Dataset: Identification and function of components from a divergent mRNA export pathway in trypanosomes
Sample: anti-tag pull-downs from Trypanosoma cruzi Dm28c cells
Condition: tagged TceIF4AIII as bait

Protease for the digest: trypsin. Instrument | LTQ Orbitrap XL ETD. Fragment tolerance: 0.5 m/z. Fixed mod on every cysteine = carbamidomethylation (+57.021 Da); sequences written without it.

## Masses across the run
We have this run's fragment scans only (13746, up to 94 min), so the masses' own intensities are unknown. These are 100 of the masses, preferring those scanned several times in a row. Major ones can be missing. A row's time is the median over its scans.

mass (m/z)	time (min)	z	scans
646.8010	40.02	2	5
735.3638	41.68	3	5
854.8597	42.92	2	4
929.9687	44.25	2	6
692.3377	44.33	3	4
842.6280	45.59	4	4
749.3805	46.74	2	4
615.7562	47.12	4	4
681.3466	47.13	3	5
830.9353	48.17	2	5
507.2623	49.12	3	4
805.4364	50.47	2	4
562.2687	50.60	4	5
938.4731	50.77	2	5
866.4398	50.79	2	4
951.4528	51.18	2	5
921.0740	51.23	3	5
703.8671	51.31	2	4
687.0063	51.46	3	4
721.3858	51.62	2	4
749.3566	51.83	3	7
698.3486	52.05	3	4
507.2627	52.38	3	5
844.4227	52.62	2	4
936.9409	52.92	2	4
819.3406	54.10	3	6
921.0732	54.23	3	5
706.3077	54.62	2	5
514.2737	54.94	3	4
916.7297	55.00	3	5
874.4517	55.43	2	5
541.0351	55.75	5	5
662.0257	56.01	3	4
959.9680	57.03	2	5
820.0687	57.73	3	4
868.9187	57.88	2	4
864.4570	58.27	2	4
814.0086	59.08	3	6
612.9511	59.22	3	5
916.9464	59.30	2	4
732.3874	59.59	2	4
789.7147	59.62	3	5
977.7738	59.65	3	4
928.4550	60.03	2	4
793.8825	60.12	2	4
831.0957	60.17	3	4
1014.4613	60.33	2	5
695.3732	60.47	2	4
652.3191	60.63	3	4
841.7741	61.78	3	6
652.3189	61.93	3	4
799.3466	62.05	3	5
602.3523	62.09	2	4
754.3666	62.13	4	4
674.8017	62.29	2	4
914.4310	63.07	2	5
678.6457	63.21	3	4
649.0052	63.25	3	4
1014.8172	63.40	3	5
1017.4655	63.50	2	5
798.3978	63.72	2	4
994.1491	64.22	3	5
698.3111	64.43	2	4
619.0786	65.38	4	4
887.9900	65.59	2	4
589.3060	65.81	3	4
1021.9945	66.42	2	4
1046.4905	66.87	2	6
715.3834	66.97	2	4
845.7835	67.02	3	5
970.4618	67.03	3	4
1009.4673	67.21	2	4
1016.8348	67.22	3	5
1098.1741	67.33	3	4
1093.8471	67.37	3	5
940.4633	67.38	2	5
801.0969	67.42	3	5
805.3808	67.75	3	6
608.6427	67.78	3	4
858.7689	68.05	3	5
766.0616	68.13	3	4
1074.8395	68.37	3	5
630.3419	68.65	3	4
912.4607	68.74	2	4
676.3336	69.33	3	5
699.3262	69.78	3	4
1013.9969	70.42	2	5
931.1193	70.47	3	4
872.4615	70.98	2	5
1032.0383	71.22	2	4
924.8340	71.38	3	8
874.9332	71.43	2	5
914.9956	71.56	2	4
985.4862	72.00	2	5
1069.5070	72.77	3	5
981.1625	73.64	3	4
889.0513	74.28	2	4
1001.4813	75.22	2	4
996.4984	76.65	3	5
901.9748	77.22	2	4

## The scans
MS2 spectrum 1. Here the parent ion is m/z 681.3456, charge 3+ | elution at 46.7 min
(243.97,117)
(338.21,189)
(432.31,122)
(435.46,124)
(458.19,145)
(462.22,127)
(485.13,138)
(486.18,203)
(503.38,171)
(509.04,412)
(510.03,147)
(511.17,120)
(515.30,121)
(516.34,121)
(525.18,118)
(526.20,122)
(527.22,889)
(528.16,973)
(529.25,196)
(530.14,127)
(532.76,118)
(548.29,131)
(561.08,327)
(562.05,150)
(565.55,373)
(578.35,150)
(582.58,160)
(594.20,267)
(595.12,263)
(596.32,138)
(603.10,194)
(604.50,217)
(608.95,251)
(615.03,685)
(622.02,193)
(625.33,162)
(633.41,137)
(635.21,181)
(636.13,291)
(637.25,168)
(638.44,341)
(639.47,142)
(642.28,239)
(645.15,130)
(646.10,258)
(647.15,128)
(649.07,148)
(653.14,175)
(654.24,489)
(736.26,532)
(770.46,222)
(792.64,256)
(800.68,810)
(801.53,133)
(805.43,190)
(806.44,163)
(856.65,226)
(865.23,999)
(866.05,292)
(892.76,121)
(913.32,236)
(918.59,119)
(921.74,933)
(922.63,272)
Ion assignments: 432.31: y4; 503.38: y5; 509.04: y9^2+; 565.55: y10^2+; 622.02: y11^2+; 736.26: y13^2+; 800.68: y14^2+; 865.23: y15^2+; 921.74: y16^2+; 615.03: y16^3+; 913.32: b8; 649.07: b11^2+; 770.46: b13^2+
Best match: AEIEENNIINRNEAVASR
Confidence: 99%
Could also be: nothing close
Source protein: NTF2 domain-containing protein (C3747_271g40, A0A2V2VFX3)

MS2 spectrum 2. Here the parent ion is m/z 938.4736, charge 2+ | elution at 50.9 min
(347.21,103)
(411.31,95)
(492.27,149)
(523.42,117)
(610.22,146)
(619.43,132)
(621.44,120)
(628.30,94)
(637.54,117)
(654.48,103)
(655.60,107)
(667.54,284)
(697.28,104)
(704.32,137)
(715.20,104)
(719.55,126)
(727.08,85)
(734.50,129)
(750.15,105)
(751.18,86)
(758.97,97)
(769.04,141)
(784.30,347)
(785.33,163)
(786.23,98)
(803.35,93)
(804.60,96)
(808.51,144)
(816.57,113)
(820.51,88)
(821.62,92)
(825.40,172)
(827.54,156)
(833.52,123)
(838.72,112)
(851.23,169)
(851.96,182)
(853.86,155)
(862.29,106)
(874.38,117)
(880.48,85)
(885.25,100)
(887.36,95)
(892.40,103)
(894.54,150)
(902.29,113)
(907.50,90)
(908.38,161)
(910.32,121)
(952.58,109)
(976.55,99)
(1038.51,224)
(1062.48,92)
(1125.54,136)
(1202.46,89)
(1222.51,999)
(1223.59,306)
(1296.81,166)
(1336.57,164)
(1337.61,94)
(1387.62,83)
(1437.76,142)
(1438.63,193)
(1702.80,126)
Ion assignments: 523.42: y4; 610.22: y5; 667.54: y6; 827.54: y7; 1038.51: y9; 1125.54: y10; 1222.51: y11; 1336.57: y12; 1437.76: y13; 719.55: y13^2+; 769.04: y14^2+; 825.40: y15^2+; 654.48: b6; 838.72: b8; 952.58: b9; 907.50: y8-NH3; 637.54: b6-NH3; 734.50: b7-NH3; 820.51: b8-H2O; 821.62: b8-NH3; 411.31: a4; 1223.59: y11 isotope; 1337.61: y12 isotope
Best match: LLIVTNPSNPCGSNFSR
Confidence: 99%
Could also be: nothing close
Source protein: Tyrosine aminotransferase (P33447)

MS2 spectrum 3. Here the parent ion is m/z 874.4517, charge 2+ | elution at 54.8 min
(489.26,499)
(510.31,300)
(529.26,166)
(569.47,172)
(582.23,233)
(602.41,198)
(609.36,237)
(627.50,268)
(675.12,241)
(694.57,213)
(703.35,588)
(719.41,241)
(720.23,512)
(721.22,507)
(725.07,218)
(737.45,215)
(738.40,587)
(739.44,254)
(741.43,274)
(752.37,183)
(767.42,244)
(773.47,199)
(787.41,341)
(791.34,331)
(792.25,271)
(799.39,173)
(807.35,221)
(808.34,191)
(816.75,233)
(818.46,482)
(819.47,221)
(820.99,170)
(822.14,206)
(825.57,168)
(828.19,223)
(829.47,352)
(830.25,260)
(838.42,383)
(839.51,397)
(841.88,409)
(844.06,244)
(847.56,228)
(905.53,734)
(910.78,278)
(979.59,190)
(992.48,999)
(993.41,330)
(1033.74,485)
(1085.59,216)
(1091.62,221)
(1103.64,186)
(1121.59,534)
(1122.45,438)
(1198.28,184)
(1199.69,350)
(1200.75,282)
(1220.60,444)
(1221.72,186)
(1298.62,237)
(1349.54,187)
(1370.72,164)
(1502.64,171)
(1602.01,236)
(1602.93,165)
Ion assignments: 489.26: y4; 602.41: y5; 703.35: y6; 818.46: y7; 905.53: y8; 992.48: y9; 1121.59: y10; 1220.60: y11; 1349.54: y12; 767.42: y14^2+; 627.50: b6; 1502.64: b14; 510.31: b5-H2O; 609.36: b6-H2O; 738.40: b7-H2O; 1370.72: b13-H2O; 739.44: b7-H2O isotope; 819.47: y7 isotope; 993.41: y9 isotope; 1122.45: y10 isotope; 1221.72: y11 isotope
Best match: TIALEVESSDTIENVK
Confidence: 99%
Could also be: nothing close
Source protein: Ubiquitin-ribosomal protein eL40 fusion protein (FUS1, P14795) (or a close relative)

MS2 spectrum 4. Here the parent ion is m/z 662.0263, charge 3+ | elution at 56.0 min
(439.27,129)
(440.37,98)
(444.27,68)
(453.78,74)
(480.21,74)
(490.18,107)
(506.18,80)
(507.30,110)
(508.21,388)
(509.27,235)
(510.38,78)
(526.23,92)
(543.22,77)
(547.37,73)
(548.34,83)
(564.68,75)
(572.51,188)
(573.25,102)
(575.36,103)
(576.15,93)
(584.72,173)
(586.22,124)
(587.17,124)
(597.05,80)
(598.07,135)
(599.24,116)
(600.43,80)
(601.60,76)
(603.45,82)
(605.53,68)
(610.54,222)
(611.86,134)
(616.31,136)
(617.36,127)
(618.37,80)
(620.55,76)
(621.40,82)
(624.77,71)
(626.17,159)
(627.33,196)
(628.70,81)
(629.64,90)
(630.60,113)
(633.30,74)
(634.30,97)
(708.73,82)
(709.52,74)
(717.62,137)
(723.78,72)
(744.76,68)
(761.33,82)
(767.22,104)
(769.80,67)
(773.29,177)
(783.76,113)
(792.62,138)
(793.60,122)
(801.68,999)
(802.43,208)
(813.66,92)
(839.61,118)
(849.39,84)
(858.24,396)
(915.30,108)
Ion assignments: 761.33: y6; 801.68: y14^2+; 858.24: y15^2+; 717.62: b14^2+
Best match: GVIIGEENRPGTPIYNVR
Confidence: 90%
Could also be: nothing close
Source protein: Putative elongation factor 2 (C4B63_13g152, A0A2V2VV12)

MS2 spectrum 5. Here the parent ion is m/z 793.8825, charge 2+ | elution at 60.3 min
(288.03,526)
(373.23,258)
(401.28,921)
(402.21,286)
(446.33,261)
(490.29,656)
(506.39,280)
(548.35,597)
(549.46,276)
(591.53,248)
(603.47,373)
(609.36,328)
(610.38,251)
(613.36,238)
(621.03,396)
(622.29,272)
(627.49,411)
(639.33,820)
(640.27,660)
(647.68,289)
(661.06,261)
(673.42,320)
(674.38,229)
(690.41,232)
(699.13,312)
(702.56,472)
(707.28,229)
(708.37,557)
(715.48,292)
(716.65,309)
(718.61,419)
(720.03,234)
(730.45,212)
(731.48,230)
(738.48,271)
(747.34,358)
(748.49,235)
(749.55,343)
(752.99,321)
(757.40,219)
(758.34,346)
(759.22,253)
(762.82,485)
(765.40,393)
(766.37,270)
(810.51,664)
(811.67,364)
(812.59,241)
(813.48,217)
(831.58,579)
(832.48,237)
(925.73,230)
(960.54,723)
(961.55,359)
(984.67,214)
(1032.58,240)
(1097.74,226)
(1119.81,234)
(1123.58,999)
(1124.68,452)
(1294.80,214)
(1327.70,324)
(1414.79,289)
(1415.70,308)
Ion assignments: 490.29: y4; 603.47: y5; 702.56: y6; 831.58: y7; 960.54: y8; 1123.58: y9; 1327.70: y11; 1414.79: y12; 627.49: b6; 984.67: b9; 1097.74: b10; 446.33: b5-H2O; 609.36: b6-H2O; 738.48: b7-H2O; 832.48: y7 isotope; 961.55: y8 isotope; 1124.68: y9 isotope; 1415.70: y12 isotope
Best match: TASGFYEEVLDVEK
Confidence: 99%
Could also be: nothing close
Source protein: Uncharacterized protein (C4B63_46g53, A0A2V2V9K1)

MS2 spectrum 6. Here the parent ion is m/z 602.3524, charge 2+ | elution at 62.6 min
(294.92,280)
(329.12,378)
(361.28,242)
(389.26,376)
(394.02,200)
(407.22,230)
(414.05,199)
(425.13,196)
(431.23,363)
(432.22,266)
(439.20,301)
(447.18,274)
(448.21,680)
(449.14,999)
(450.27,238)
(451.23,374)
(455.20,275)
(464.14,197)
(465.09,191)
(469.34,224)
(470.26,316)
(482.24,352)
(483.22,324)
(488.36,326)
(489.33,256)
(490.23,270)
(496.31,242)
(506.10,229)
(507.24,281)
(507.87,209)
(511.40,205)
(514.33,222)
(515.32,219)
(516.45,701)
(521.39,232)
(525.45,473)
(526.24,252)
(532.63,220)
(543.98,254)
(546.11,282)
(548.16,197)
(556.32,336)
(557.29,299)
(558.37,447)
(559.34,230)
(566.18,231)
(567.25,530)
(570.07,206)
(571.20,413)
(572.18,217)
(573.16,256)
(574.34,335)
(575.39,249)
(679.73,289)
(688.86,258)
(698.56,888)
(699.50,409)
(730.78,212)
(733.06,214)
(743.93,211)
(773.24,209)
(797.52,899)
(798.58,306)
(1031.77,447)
Ion assignments: 389.26: y3; 488.36: y4; 698.56: y6; 797.52: y7; 1031.77: y9; 516.45: y9^2+; 407.22: b4; 699.50: y6 isotope; 798.58: y7 isotope
Best match: TASFVIPVLEK
Confidence: 95%
Could also be: nothing close
Source protein: Probable eukaryotic initiation factor 4A (C3747_70g143, A0A2V2V3D3)

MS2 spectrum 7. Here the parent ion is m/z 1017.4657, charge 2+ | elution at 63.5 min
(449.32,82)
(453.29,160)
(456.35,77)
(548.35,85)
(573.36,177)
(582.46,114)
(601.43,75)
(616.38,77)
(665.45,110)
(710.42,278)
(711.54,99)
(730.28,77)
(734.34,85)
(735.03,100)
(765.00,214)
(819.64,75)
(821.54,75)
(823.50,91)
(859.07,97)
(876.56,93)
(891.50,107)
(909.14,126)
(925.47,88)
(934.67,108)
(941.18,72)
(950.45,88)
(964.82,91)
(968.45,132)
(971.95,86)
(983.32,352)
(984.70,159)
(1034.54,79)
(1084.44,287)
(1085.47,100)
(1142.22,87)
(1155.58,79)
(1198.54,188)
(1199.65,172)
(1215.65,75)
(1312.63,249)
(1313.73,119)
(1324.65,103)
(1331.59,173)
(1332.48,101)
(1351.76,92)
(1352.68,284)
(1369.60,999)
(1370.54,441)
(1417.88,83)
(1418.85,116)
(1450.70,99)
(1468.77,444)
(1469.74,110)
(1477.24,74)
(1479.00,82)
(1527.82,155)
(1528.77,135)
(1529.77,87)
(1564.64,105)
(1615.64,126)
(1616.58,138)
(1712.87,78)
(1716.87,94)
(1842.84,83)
Ion assignments: 453.29: y3; 582.46: y4; 710.42: y5; 823.50: y6; 983.32: y7; 1084.44: y8; 1198.54: y9; 1312.63: y10; 1369.60: y11; 1468.77: y12; 735.03: y12^2+; 1615.64: y13; 1716.87: y14; 859.07: y14^2+; 665.45: b6; 950.45: b9; 1324.65: b12; 1712.87: b15; 1352.68: y11-NH3; 1450.70: y12-H2O; 548.35: b5-H2O; 819.64: b8-NH3; 1034.54: b10-NH3; 1564.64: b14-NH3; 1842.84: b16-NH3; 711.54: y5 isotope; 1085.47: y8 isotope; 1199.65: y9 isotope; 1313.73: y10 isotope; 1370.54: y11 isotope; 1469.74: y12 isotope; 1616.58: y13 isotope
Best match: M(ox)AVTFVGNNTCIQEMFR
Confidence: 99%
Could also be: nothing close
Source protein: Tubulin beta chain (P08562)

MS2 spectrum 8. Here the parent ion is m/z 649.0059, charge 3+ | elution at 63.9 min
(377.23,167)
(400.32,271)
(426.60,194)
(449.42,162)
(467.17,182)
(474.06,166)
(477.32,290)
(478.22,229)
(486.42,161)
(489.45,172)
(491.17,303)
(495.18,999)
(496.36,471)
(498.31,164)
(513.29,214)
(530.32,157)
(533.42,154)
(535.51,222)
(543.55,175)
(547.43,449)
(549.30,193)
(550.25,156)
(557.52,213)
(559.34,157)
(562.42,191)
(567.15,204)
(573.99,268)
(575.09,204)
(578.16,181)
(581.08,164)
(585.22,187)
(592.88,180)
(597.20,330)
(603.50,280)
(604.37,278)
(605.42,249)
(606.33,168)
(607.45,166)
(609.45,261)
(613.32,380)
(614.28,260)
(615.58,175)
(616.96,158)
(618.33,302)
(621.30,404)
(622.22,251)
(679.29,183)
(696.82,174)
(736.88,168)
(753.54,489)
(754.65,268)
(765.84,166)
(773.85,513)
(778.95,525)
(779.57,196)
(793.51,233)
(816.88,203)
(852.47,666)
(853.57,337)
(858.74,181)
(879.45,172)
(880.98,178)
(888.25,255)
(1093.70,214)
Ion assignments: 606.33: y6; 753.54: y7; 773.85: y16^2+; 816.88: y17^2+; 888.25: y19^2+; 400.32: b5; 597.20: b14^2+; 491.17: y5 or b12^2+; 547.43: y10^2+ or b13^2+; 852.47: y8 or b11; 1093.70: b13 or y10; 754.65: y7 isotope
Best match: GLAASPGAAVGQIVFDADSAK
Confidence: 90%
Could also be: nothing close
Source protein: Pyruvate, phosphate dikinase (ppdk2, Q9GN79)

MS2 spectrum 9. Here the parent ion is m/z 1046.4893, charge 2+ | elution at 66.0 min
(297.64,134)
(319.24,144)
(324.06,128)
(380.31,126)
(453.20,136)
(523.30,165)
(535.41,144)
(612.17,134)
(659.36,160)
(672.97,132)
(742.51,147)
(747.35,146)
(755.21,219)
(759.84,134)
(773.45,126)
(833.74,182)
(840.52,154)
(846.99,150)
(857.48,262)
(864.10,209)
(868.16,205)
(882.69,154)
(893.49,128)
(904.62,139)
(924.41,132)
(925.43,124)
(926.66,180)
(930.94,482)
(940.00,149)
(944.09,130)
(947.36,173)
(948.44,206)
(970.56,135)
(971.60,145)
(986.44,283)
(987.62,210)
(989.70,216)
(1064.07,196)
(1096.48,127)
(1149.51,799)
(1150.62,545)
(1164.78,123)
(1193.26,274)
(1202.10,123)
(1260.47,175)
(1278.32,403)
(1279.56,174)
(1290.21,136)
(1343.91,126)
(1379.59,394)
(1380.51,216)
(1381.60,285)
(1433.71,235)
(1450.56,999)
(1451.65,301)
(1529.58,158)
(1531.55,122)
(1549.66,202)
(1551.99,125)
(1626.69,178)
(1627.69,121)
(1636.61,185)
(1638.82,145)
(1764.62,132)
Ion assignments: 319.24: y3; 857.48: y7; 986.44: y8; 1149.51: y9; 1278.32: y10; 1379.59: y11; 1450.56: y12; 1549.66: y13; 1636.61: y14; 1764.62: y16; 1626.69: b15; 1260.47: y10-H2O; 987.62: y8 isotope; 1150.62: y9 isotope; 1380.51: y11 isotope; 1451.65: y12 isotope; 1627.69: b15 isotope
Best match: TLLGASVATEYEFDEFDGK
Confidence: 99%
Could also be: nothing close
Source protein: Large ribosomal subunit protein uL10 (P26796)

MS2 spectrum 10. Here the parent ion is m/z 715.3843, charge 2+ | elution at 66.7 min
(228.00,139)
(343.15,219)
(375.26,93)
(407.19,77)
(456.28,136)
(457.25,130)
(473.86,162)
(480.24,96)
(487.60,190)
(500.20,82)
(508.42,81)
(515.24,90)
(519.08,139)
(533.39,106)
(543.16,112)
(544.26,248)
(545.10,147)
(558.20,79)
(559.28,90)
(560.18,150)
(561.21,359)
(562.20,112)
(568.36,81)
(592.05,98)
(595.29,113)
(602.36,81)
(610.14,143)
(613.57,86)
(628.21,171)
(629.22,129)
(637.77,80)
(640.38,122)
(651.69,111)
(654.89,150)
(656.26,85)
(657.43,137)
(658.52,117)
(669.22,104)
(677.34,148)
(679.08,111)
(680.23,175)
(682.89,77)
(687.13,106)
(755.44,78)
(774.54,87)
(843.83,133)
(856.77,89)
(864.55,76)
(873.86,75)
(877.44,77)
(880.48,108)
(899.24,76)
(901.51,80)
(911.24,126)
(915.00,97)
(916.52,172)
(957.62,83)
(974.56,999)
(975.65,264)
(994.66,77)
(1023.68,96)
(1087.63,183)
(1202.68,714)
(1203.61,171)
Ion assignments: 375.26: y3; 877.44: y7; 974.56: y8; 1087.63: y9; 1202.68: y10; 343.15: b3; 456.28: b4; 975.65: y8 isotope; 1203.61: y10 isotope
Best match: NIDLPM(ox)LEIDLK
Confidence: 99%
Could also be: nothing close
Source protein: Thiol-dependent reductase 1 (TCDM_06784, V5DBY4)

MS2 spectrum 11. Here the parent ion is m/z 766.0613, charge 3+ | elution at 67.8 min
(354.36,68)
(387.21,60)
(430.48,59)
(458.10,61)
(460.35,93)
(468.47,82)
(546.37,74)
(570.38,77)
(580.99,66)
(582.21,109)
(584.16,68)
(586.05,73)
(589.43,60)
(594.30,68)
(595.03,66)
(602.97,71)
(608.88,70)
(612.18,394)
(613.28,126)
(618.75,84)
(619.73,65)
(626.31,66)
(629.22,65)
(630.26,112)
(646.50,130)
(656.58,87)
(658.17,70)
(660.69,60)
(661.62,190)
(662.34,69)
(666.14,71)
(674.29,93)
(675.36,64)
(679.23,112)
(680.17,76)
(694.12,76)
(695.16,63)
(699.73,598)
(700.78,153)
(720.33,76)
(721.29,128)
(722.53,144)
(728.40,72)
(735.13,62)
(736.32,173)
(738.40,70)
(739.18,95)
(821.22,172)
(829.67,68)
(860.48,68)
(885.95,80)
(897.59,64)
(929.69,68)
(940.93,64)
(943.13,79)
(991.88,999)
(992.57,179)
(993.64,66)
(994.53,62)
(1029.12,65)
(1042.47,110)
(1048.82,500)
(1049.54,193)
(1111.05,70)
Ion assignments: 739.18: y7; 618.75: y13^2+; 736.32: y15^2+; 821.22: y17^2+; 885.95: y18^2+; 943.13: y19^2+; 991.88: y20^2+; 661.62: y20^3+; 1048.82: y21^2+; 699.73: y21^3+; 897.59: b9; 630.26: b13^2+; 721.29: y7-H2O; 722.53: y7-NH3; 1042.47: b10-H2O
Best match: SINPDEAVAYGAAVQAHILSGGR
Confidence: 90%
Could also be: nothing close
Source protein: Putative heat shock protein 70 (Hsp70) (C4B63_8g61, A0A2V2VX32)

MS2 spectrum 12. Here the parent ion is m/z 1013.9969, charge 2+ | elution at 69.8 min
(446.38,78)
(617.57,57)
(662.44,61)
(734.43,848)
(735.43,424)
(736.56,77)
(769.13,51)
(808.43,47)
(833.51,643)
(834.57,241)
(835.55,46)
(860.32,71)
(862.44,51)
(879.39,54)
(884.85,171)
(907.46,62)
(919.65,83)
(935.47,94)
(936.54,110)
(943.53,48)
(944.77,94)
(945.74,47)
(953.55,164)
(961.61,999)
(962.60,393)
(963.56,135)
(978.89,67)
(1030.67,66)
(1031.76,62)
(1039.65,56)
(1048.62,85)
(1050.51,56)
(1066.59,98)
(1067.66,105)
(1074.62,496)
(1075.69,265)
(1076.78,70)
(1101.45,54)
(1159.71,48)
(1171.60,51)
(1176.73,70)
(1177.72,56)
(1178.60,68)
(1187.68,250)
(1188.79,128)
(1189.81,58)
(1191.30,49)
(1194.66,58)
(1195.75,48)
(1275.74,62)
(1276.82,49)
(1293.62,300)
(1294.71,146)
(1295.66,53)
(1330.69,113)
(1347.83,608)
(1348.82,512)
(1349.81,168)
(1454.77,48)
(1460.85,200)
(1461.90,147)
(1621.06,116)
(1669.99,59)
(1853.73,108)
Ion assignments: 446.38: y4; 734.43: y6; 833.51: y7; 961.61: y8; 1074.62: y9; 1187.68: y10; 1347.83: y11; 1460.85: y12; 1621.06: y13; 884.85: y14^2+; 953.55: b8; 1066.59: b9; 1194.66: b10; 1293.62: b11; 943.53: y8-H2O; 1330.69: y11-NH3; 662.44: b6-H2O; 935.47: b8-H2O; 1048.62: b9-H2O; 1176.73: b10-H2O; 1275.74: b11-H2O; 735.43: y6 isotope; 834.57: y7 isotope; 962.60: y8 isotope; 1075.69: y9 isotope; 1188.79: y10 isotope; 1195.75: b10 isotope; 1294.71: b11 isotope; 1348.82: y11 isotope; 1461.90: y12 isotope
Best match: TSAFCICLLQVCQSALR
Confidence: 99%
Could also be: nothing close
Source protein: Probable eukaryotic initiation factor 4A (TCDM_08391, V5ASE8)

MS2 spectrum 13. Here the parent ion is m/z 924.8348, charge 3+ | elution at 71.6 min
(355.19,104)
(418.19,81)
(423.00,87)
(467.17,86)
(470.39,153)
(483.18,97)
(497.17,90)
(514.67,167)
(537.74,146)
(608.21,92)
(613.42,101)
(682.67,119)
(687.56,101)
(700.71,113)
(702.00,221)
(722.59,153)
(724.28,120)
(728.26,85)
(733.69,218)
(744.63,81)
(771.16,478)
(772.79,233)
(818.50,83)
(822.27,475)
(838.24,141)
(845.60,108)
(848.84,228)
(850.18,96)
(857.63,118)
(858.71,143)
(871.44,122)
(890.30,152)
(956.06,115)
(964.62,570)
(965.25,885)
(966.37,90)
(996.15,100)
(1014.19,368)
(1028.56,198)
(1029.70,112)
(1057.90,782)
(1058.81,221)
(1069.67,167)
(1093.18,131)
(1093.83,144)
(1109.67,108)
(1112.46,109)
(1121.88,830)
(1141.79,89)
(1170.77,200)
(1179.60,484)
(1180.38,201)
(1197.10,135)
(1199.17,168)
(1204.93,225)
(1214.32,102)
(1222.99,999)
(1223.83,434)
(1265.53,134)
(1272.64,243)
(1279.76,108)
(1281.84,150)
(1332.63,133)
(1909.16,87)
Ion assignments: 1028.56: y10; 1141.79: y11; 772.79: y15^2+; 822.27: y16^2+; 857.63: y17^2+; 964.62: y19^2+; 1014.19: y20^2+; 1057.90: y21^2+; 1093.18: y22^2+; 1121.88: y23^2+; 1179.60: y24^2+; 1222.99: y25^2+; 1272.64: y26^2+; 845.60: b10; 728.26: b9-H2O; 1109.67: b24-H2O^2+; 1029.70: y10 isotope
Best match: ASAVSDGASVLTAVTTTVLPAVSHPPAPR
Confidence: 99%
Could also be: nothing close
Source protein: Uncharacterized protein (TCDM_01305, V5BUH4)

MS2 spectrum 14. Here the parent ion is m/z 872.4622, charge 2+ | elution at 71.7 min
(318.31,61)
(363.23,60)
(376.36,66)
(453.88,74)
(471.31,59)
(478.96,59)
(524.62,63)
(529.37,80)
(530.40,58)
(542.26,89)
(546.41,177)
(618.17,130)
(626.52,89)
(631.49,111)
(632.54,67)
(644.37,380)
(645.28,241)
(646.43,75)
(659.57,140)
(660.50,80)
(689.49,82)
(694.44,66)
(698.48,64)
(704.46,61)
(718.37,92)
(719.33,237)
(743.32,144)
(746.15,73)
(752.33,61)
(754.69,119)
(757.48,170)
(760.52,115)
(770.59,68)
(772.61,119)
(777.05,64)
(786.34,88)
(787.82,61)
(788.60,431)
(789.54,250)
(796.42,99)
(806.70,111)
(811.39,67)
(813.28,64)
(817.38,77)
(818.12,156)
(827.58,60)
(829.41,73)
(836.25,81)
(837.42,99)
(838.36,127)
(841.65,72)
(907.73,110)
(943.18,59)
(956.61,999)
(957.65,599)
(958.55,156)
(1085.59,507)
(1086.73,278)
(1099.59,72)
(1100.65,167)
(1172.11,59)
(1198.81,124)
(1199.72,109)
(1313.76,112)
Ion assignments: 631.49: y5; 956.61: y8; 478.96: y8^2+; 1085.59: y9; 1198.81: y10; 1313.76: y11; 318.31: b3; 546.41: b5; 659.57: b6; 788.60: b7; 841.65: y7-H2O; 529.37: b5-NH3; 770.59: b7-H2O; 760.52: a7; 660.50: b6 isotope; 789.54: b7 isotope; 957.65: y8 isotope; 1086.73: y9 isotope; 1199.72: y10 isotope
Best match: AVFLDLEPT(fo)VVDEIR
Confidence: 80%
Could also be: something unlisted 20%
Source protein: Tubulin alpha chain (Q27352), if the peptide is right

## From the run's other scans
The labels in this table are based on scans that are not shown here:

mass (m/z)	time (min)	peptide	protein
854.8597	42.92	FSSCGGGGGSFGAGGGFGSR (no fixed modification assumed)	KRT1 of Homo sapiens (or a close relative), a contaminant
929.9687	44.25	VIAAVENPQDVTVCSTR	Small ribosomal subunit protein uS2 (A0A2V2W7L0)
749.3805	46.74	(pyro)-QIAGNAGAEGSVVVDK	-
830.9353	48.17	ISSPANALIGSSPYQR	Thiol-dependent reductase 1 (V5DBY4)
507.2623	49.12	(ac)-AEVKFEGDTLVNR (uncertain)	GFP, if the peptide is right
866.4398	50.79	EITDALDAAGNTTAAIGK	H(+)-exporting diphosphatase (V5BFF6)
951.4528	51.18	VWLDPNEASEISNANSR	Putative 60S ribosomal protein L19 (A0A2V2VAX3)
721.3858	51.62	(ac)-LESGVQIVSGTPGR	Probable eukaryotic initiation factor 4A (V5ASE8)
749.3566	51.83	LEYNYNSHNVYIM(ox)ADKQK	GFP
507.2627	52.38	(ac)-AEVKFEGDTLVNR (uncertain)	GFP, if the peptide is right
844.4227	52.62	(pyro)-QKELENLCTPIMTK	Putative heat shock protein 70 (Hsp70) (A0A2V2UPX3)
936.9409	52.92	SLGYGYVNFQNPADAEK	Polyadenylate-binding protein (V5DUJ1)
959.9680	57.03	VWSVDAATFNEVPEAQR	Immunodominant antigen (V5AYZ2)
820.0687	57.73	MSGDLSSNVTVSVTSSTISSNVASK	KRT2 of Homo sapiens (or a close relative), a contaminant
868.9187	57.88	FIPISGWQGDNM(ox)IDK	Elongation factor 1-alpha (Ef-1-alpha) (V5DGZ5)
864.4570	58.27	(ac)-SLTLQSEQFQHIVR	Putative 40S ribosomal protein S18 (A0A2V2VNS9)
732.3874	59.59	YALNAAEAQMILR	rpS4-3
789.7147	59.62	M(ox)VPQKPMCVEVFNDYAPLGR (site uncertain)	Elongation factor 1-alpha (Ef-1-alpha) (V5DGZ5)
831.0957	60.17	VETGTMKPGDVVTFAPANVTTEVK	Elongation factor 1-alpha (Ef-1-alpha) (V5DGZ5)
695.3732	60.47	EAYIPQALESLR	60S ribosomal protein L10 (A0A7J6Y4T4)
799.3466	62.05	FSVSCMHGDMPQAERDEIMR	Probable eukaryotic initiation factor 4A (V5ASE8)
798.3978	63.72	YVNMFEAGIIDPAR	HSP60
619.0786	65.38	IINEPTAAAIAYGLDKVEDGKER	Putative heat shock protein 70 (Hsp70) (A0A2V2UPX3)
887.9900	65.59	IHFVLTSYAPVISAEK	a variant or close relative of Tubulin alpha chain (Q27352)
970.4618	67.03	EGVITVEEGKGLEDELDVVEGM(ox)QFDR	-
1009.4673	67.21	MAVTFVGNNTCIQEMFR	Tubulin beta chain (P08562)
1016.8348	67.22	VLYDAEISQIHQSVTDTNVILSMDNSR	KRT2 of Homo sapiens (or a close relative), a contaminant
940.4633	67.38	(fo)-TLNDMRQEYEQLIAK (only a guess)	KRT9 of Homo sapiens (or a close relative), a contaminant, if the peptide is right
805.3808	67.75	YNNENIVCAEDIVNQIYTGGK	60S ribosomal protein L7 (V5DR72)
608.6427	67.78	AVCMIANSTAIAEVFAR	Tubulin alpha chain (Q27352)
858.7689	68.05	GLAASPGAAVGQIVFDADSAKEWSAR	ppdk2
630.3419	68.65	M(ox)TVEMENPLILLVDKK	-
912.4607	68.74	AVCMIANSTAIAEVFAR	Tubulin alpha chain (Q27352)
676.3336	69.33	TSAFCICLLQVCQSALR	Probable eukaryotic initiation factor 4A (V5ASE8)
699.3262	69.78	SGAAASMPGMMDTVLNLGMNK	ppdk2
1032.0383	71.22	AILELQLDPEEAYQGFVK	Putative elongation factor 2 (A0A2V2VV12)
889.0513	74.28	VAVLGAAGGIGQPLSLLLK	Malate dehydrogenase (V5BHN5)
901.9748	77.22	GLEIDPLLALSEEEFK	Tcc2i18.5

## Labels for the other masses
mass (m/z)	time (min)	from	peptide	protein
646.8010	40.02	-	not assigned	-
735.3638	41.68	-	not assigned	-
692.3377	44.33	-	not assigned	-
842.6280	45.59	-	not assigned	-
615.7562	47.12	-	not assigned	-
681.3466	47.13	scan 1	AEIEENNIINRNEAVASR	NTF2 domain-containing protein (A0A2V2VFX3)
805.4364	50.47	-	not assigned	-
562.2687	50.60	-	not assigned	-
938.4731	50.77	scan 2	LLIVTNPSNPCGSNFSR	Tyrosine aminotransferase (P33447)
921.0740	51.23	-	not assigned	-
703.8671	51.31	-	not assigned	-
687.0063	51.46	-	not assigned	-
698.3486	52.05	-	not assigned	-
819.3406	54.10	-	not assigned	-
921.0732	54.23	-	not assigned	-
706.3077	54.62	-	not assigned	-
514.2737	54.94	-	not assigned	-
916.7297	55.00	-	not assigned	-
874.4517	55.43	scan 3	TIALEVESSDTIENVK	FUS1 (or a close relative)
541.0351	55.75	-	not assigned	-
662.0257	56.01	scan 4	GVIIGEENRPGTPIYNVR	Putative elongation factor 2 (A0A2V2VV12)
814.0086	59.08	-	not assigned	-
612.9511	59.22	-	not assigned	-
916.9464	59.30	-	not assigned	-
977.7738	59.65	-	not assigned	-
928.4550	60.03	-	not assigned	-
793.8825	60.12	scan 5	TASGFYEEVLDVEK	Uncharacterized protein (A0A2V2V9K1)
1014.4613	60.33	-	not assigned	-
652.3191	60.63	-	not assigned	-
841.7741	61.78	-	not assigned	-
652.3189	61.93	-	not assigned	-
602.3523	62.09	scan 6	TASFVIPVLEK	Probable eukaryotic initiation factor 4A (A0A2V2V3D3)
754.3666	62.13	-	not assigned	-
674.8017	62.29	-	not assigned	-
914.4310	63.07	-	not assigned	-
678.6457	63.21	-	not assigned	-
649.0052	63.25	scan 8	GLAASPGAAVGQIVFDADSAK	ppdk2
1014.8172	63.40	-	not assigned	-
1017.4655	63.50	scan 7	M(ox)AVTFVGNNTCIQEMFR	Tubulin beta chain (P08562)
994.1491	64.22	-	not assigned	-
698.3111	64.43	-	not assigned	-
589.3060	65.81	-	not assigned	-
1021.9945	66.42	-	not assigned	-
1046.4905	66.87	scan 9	TLLGASVATEYEFDEFDGK	Large ribosomal subunit protein uL10 (P26796)
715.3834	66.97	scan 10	NIDLPM(ox)LEIDLK	Thiol-dependent reductase 1 (V5DBY4)
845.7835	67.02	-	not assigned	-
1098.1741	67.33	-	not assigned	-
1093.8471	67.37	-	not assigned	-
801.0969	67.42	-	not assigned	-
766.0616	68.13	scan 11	SINPDEAVAYGAAVQAHILSGGR	Putative heat shock protein 70 (Hsp70) (A0A2V2VX32)
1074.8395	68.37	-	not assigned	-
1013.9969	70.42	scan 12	TSAFCICLLQVCQSALR	Probable eukaryotic initiation factor 4A (V5ASE8)
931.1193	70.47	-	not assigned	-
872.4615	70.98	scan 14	AVFLDLEPT(fo)VVDEIR (uncertain)	Tubulin alpha chain (Q27352), if the peptide is right
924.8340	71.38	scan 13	ASAVSDGASVLTAVTTTVLPAVSHPPAPR	Uncharacterized protein (V5BUH4)
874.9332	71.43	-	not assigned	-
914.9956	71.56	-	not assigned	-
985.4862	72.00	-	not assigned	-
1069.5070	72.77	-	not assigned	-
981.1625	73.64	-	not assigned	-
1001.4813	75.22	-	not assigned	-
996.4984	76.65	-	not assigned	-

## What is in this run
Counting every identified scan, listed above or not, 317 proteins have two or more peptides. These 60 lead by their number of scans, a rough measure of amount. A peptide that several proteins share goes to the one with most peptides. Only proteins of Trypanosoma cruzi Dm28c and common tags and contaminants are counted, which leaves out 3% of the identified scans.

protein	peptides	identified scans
Probable eukaryotic initiation factor 4A (TCDM_08391, V5ASE8)	31	383
Green fluorescent protein (GFP, P42212, Aequorea victoria)	17	311
Keratin, type II cytoskeletal 1 (KRT1, P04264, Homo sapiens), a common contaminant	42	239
Tubulin beta chain (P08562)	23	200
Keratin, type I cytoskeletal 10 (KRT10, P13645, Homo sapiens), a common contaminant	33	183
Keratin, type II cytoskeletal 2 epidermal (KRT2, P35908, Homo sapiens), a common contaminant	37	131
Tubulin alpha chain (Q27352)	20	127
Keratin, type I cytoskeletal 9 (KRT9, P35527, Homo sapiens), a common contaminant	31	87
Pyruvate, phosphate dikinase (ppdk2, Q9GN79)	36	79
Elongation factor 1-alpha (Ef-1-alpha) (TCDM_04654, V5DGZ5)	17	73
Putative heat shock protein 70 (Hsp70) (C4B63_133g58, A0A2V2UPX3)	25	63
Heat shock-like 85 kDa protein (P06660)	21	60
NTF2 domain-containing protein (C3747_271g40, A0A2V2VFX3)	23	58
Chaperonin HSP60, mitochondrial (HSP60, Q95046)	23	54
Polyadenylate-binding protein (TCDM_00069, V5DUJ1)	20	49
Glutamate dehydrogenase (C4B63_57g131, O61083)	16	48
Bms1-type G domain-containing protein (TCDM_07080, V5DBA6)	27	46
Putative elongation factor 2 (C4B63_13g152, A0A2V2VV12)	22	36
Putative heat shock 70 kDa protein, mitochondrial (C3747_249g19, A0A2V2VMC7)	16	35
40S ribosomal protein S4 (rpS4-3, O62594)	18	34
Immunodominant antigen (TCDM_05424, V5AYZ2)	13	32
Uncharacterized protein (C4B63_46g53, A0A2V2V9K1)	16	29
Keratin, type II cytoskeletal 5 (KRT5, P13647, Homo sapiens), a common contaminant	17	27
40S ribosomal protein S8 (TCDM_07254, V5BJK3)	6	27
Thiol-dependent reductase 1 (TCDM_06784, V5DBY4)	9	26
40S ribosomal protein S3 (C3747_193g64, A0A2V2X1A2)	8	26
Malate dehydrogenase (TCDM_04026, V5BHN5)	12	25
Prostaglandin F2alpha synthase (TCDM_00059, V5BT91)	12	23
Glucose-regulated protein 78 (TCDM_08367, V5BCB8)	14	22
Keratin, type I cytoskeletal 14 (KRT14, P02533, Homo sapiens), a common contaminant	12	21
Putative amidinotransferase (C4B63_7g313, A0A2V2VUT2)	7	21
RNA-binding protein (TCDM_03380, V5BNY3)	11	20
60S ribosomal protein L7 (TCDM_01378, V5DR72)	8	20
phosphopyruvate hydratase (TCDM_04067, V5BRU1)	12	18
Uncharacterized protein (TCDM_01305, V5BUH4)	9	18
Small ribosomal subunit protein eS1B (Tc00.1047053511001.9, Q4DZ41) (or a close relative)	7	18
urocanate hydratase (C4B63_11g40, A0A2V2VR98)	12	17
Uncharacterized protein (C4B63_251g12, A0A2V2UPB6)	8	17
Putative RNA-binding protein (C4B63_17g52, A0A2V2VNY2)	7	17
60S ribosomal protein L10 (ECC02_005312, A0A7J6Y4T4)	8	16
Small ribosomal subunit protein uS2 (C3747_109g157, A0A2V2W7L0)	4	16
H(+)-exporting diphosphatase (TCDM_04844, V5BFF6)	10	15
Probable eukaryotic initiation factor 4A (TCDM_00483, V5BS80)	9	15
Putative Mitochondrial outer membrane protein porin (C4B63_34g297, A0A2V2VBP0)	8	15
40S ribosomal protein S11 (TCDM_13980, V5BHG4)	7	15
Cytoskeleton-associated protein CAP5.5 (TCDM_05540, V5DES7)	12	14
Uncharacterized protein (TCDM_00495, V5BBT3)	7	14
DNA/RNA-binding protein Alba-like domain-containing protein (C4B63_7g210, A0A2V2VUY5)	6	14
Putative D-isomer specific 2-hydroxyacid dehydrogenase-protein (C4B63_20g1, A0A2V2VI36)	4	14
9,11-endoperoxide prostaglandin H2 reductase (TCDM_00490, V5BBS9)	9	13
Large ribosomal subunit protein uL10 (P26796)	7	13
ATP synthase subunit beta (TCDM_08090, V5B8F9)	7	13
Mitochondrial RNA binding complex 1 subunit (TCDM_03925, V5BHU4)	9	12
Small ribosomal subunit protein uS5 (C3747_18g54, A0A2V2W4C7)	8	12
Uncharacterized protein (TCDM_08698, V5BGB6)	6	12
Ubiquitin-ribosomal protein eL40 fusion protein (FUS1, P14795) (or a close relative)	2	12
Uncharacterized protein (TCDM_02643, V5BQQ6)	10	11
Hornerin (HRNR, Q86YZ3, Homo sapiens), a common contaminant	9	11
Putative retrotransposon hot spot (RHS) protein (C4B63_403g6, A0A2V2UFS7)	9	11
Putative retrotransposon hot spot (RHS) protein (C4B63_24g365, A0A2V2VEA7)	8	11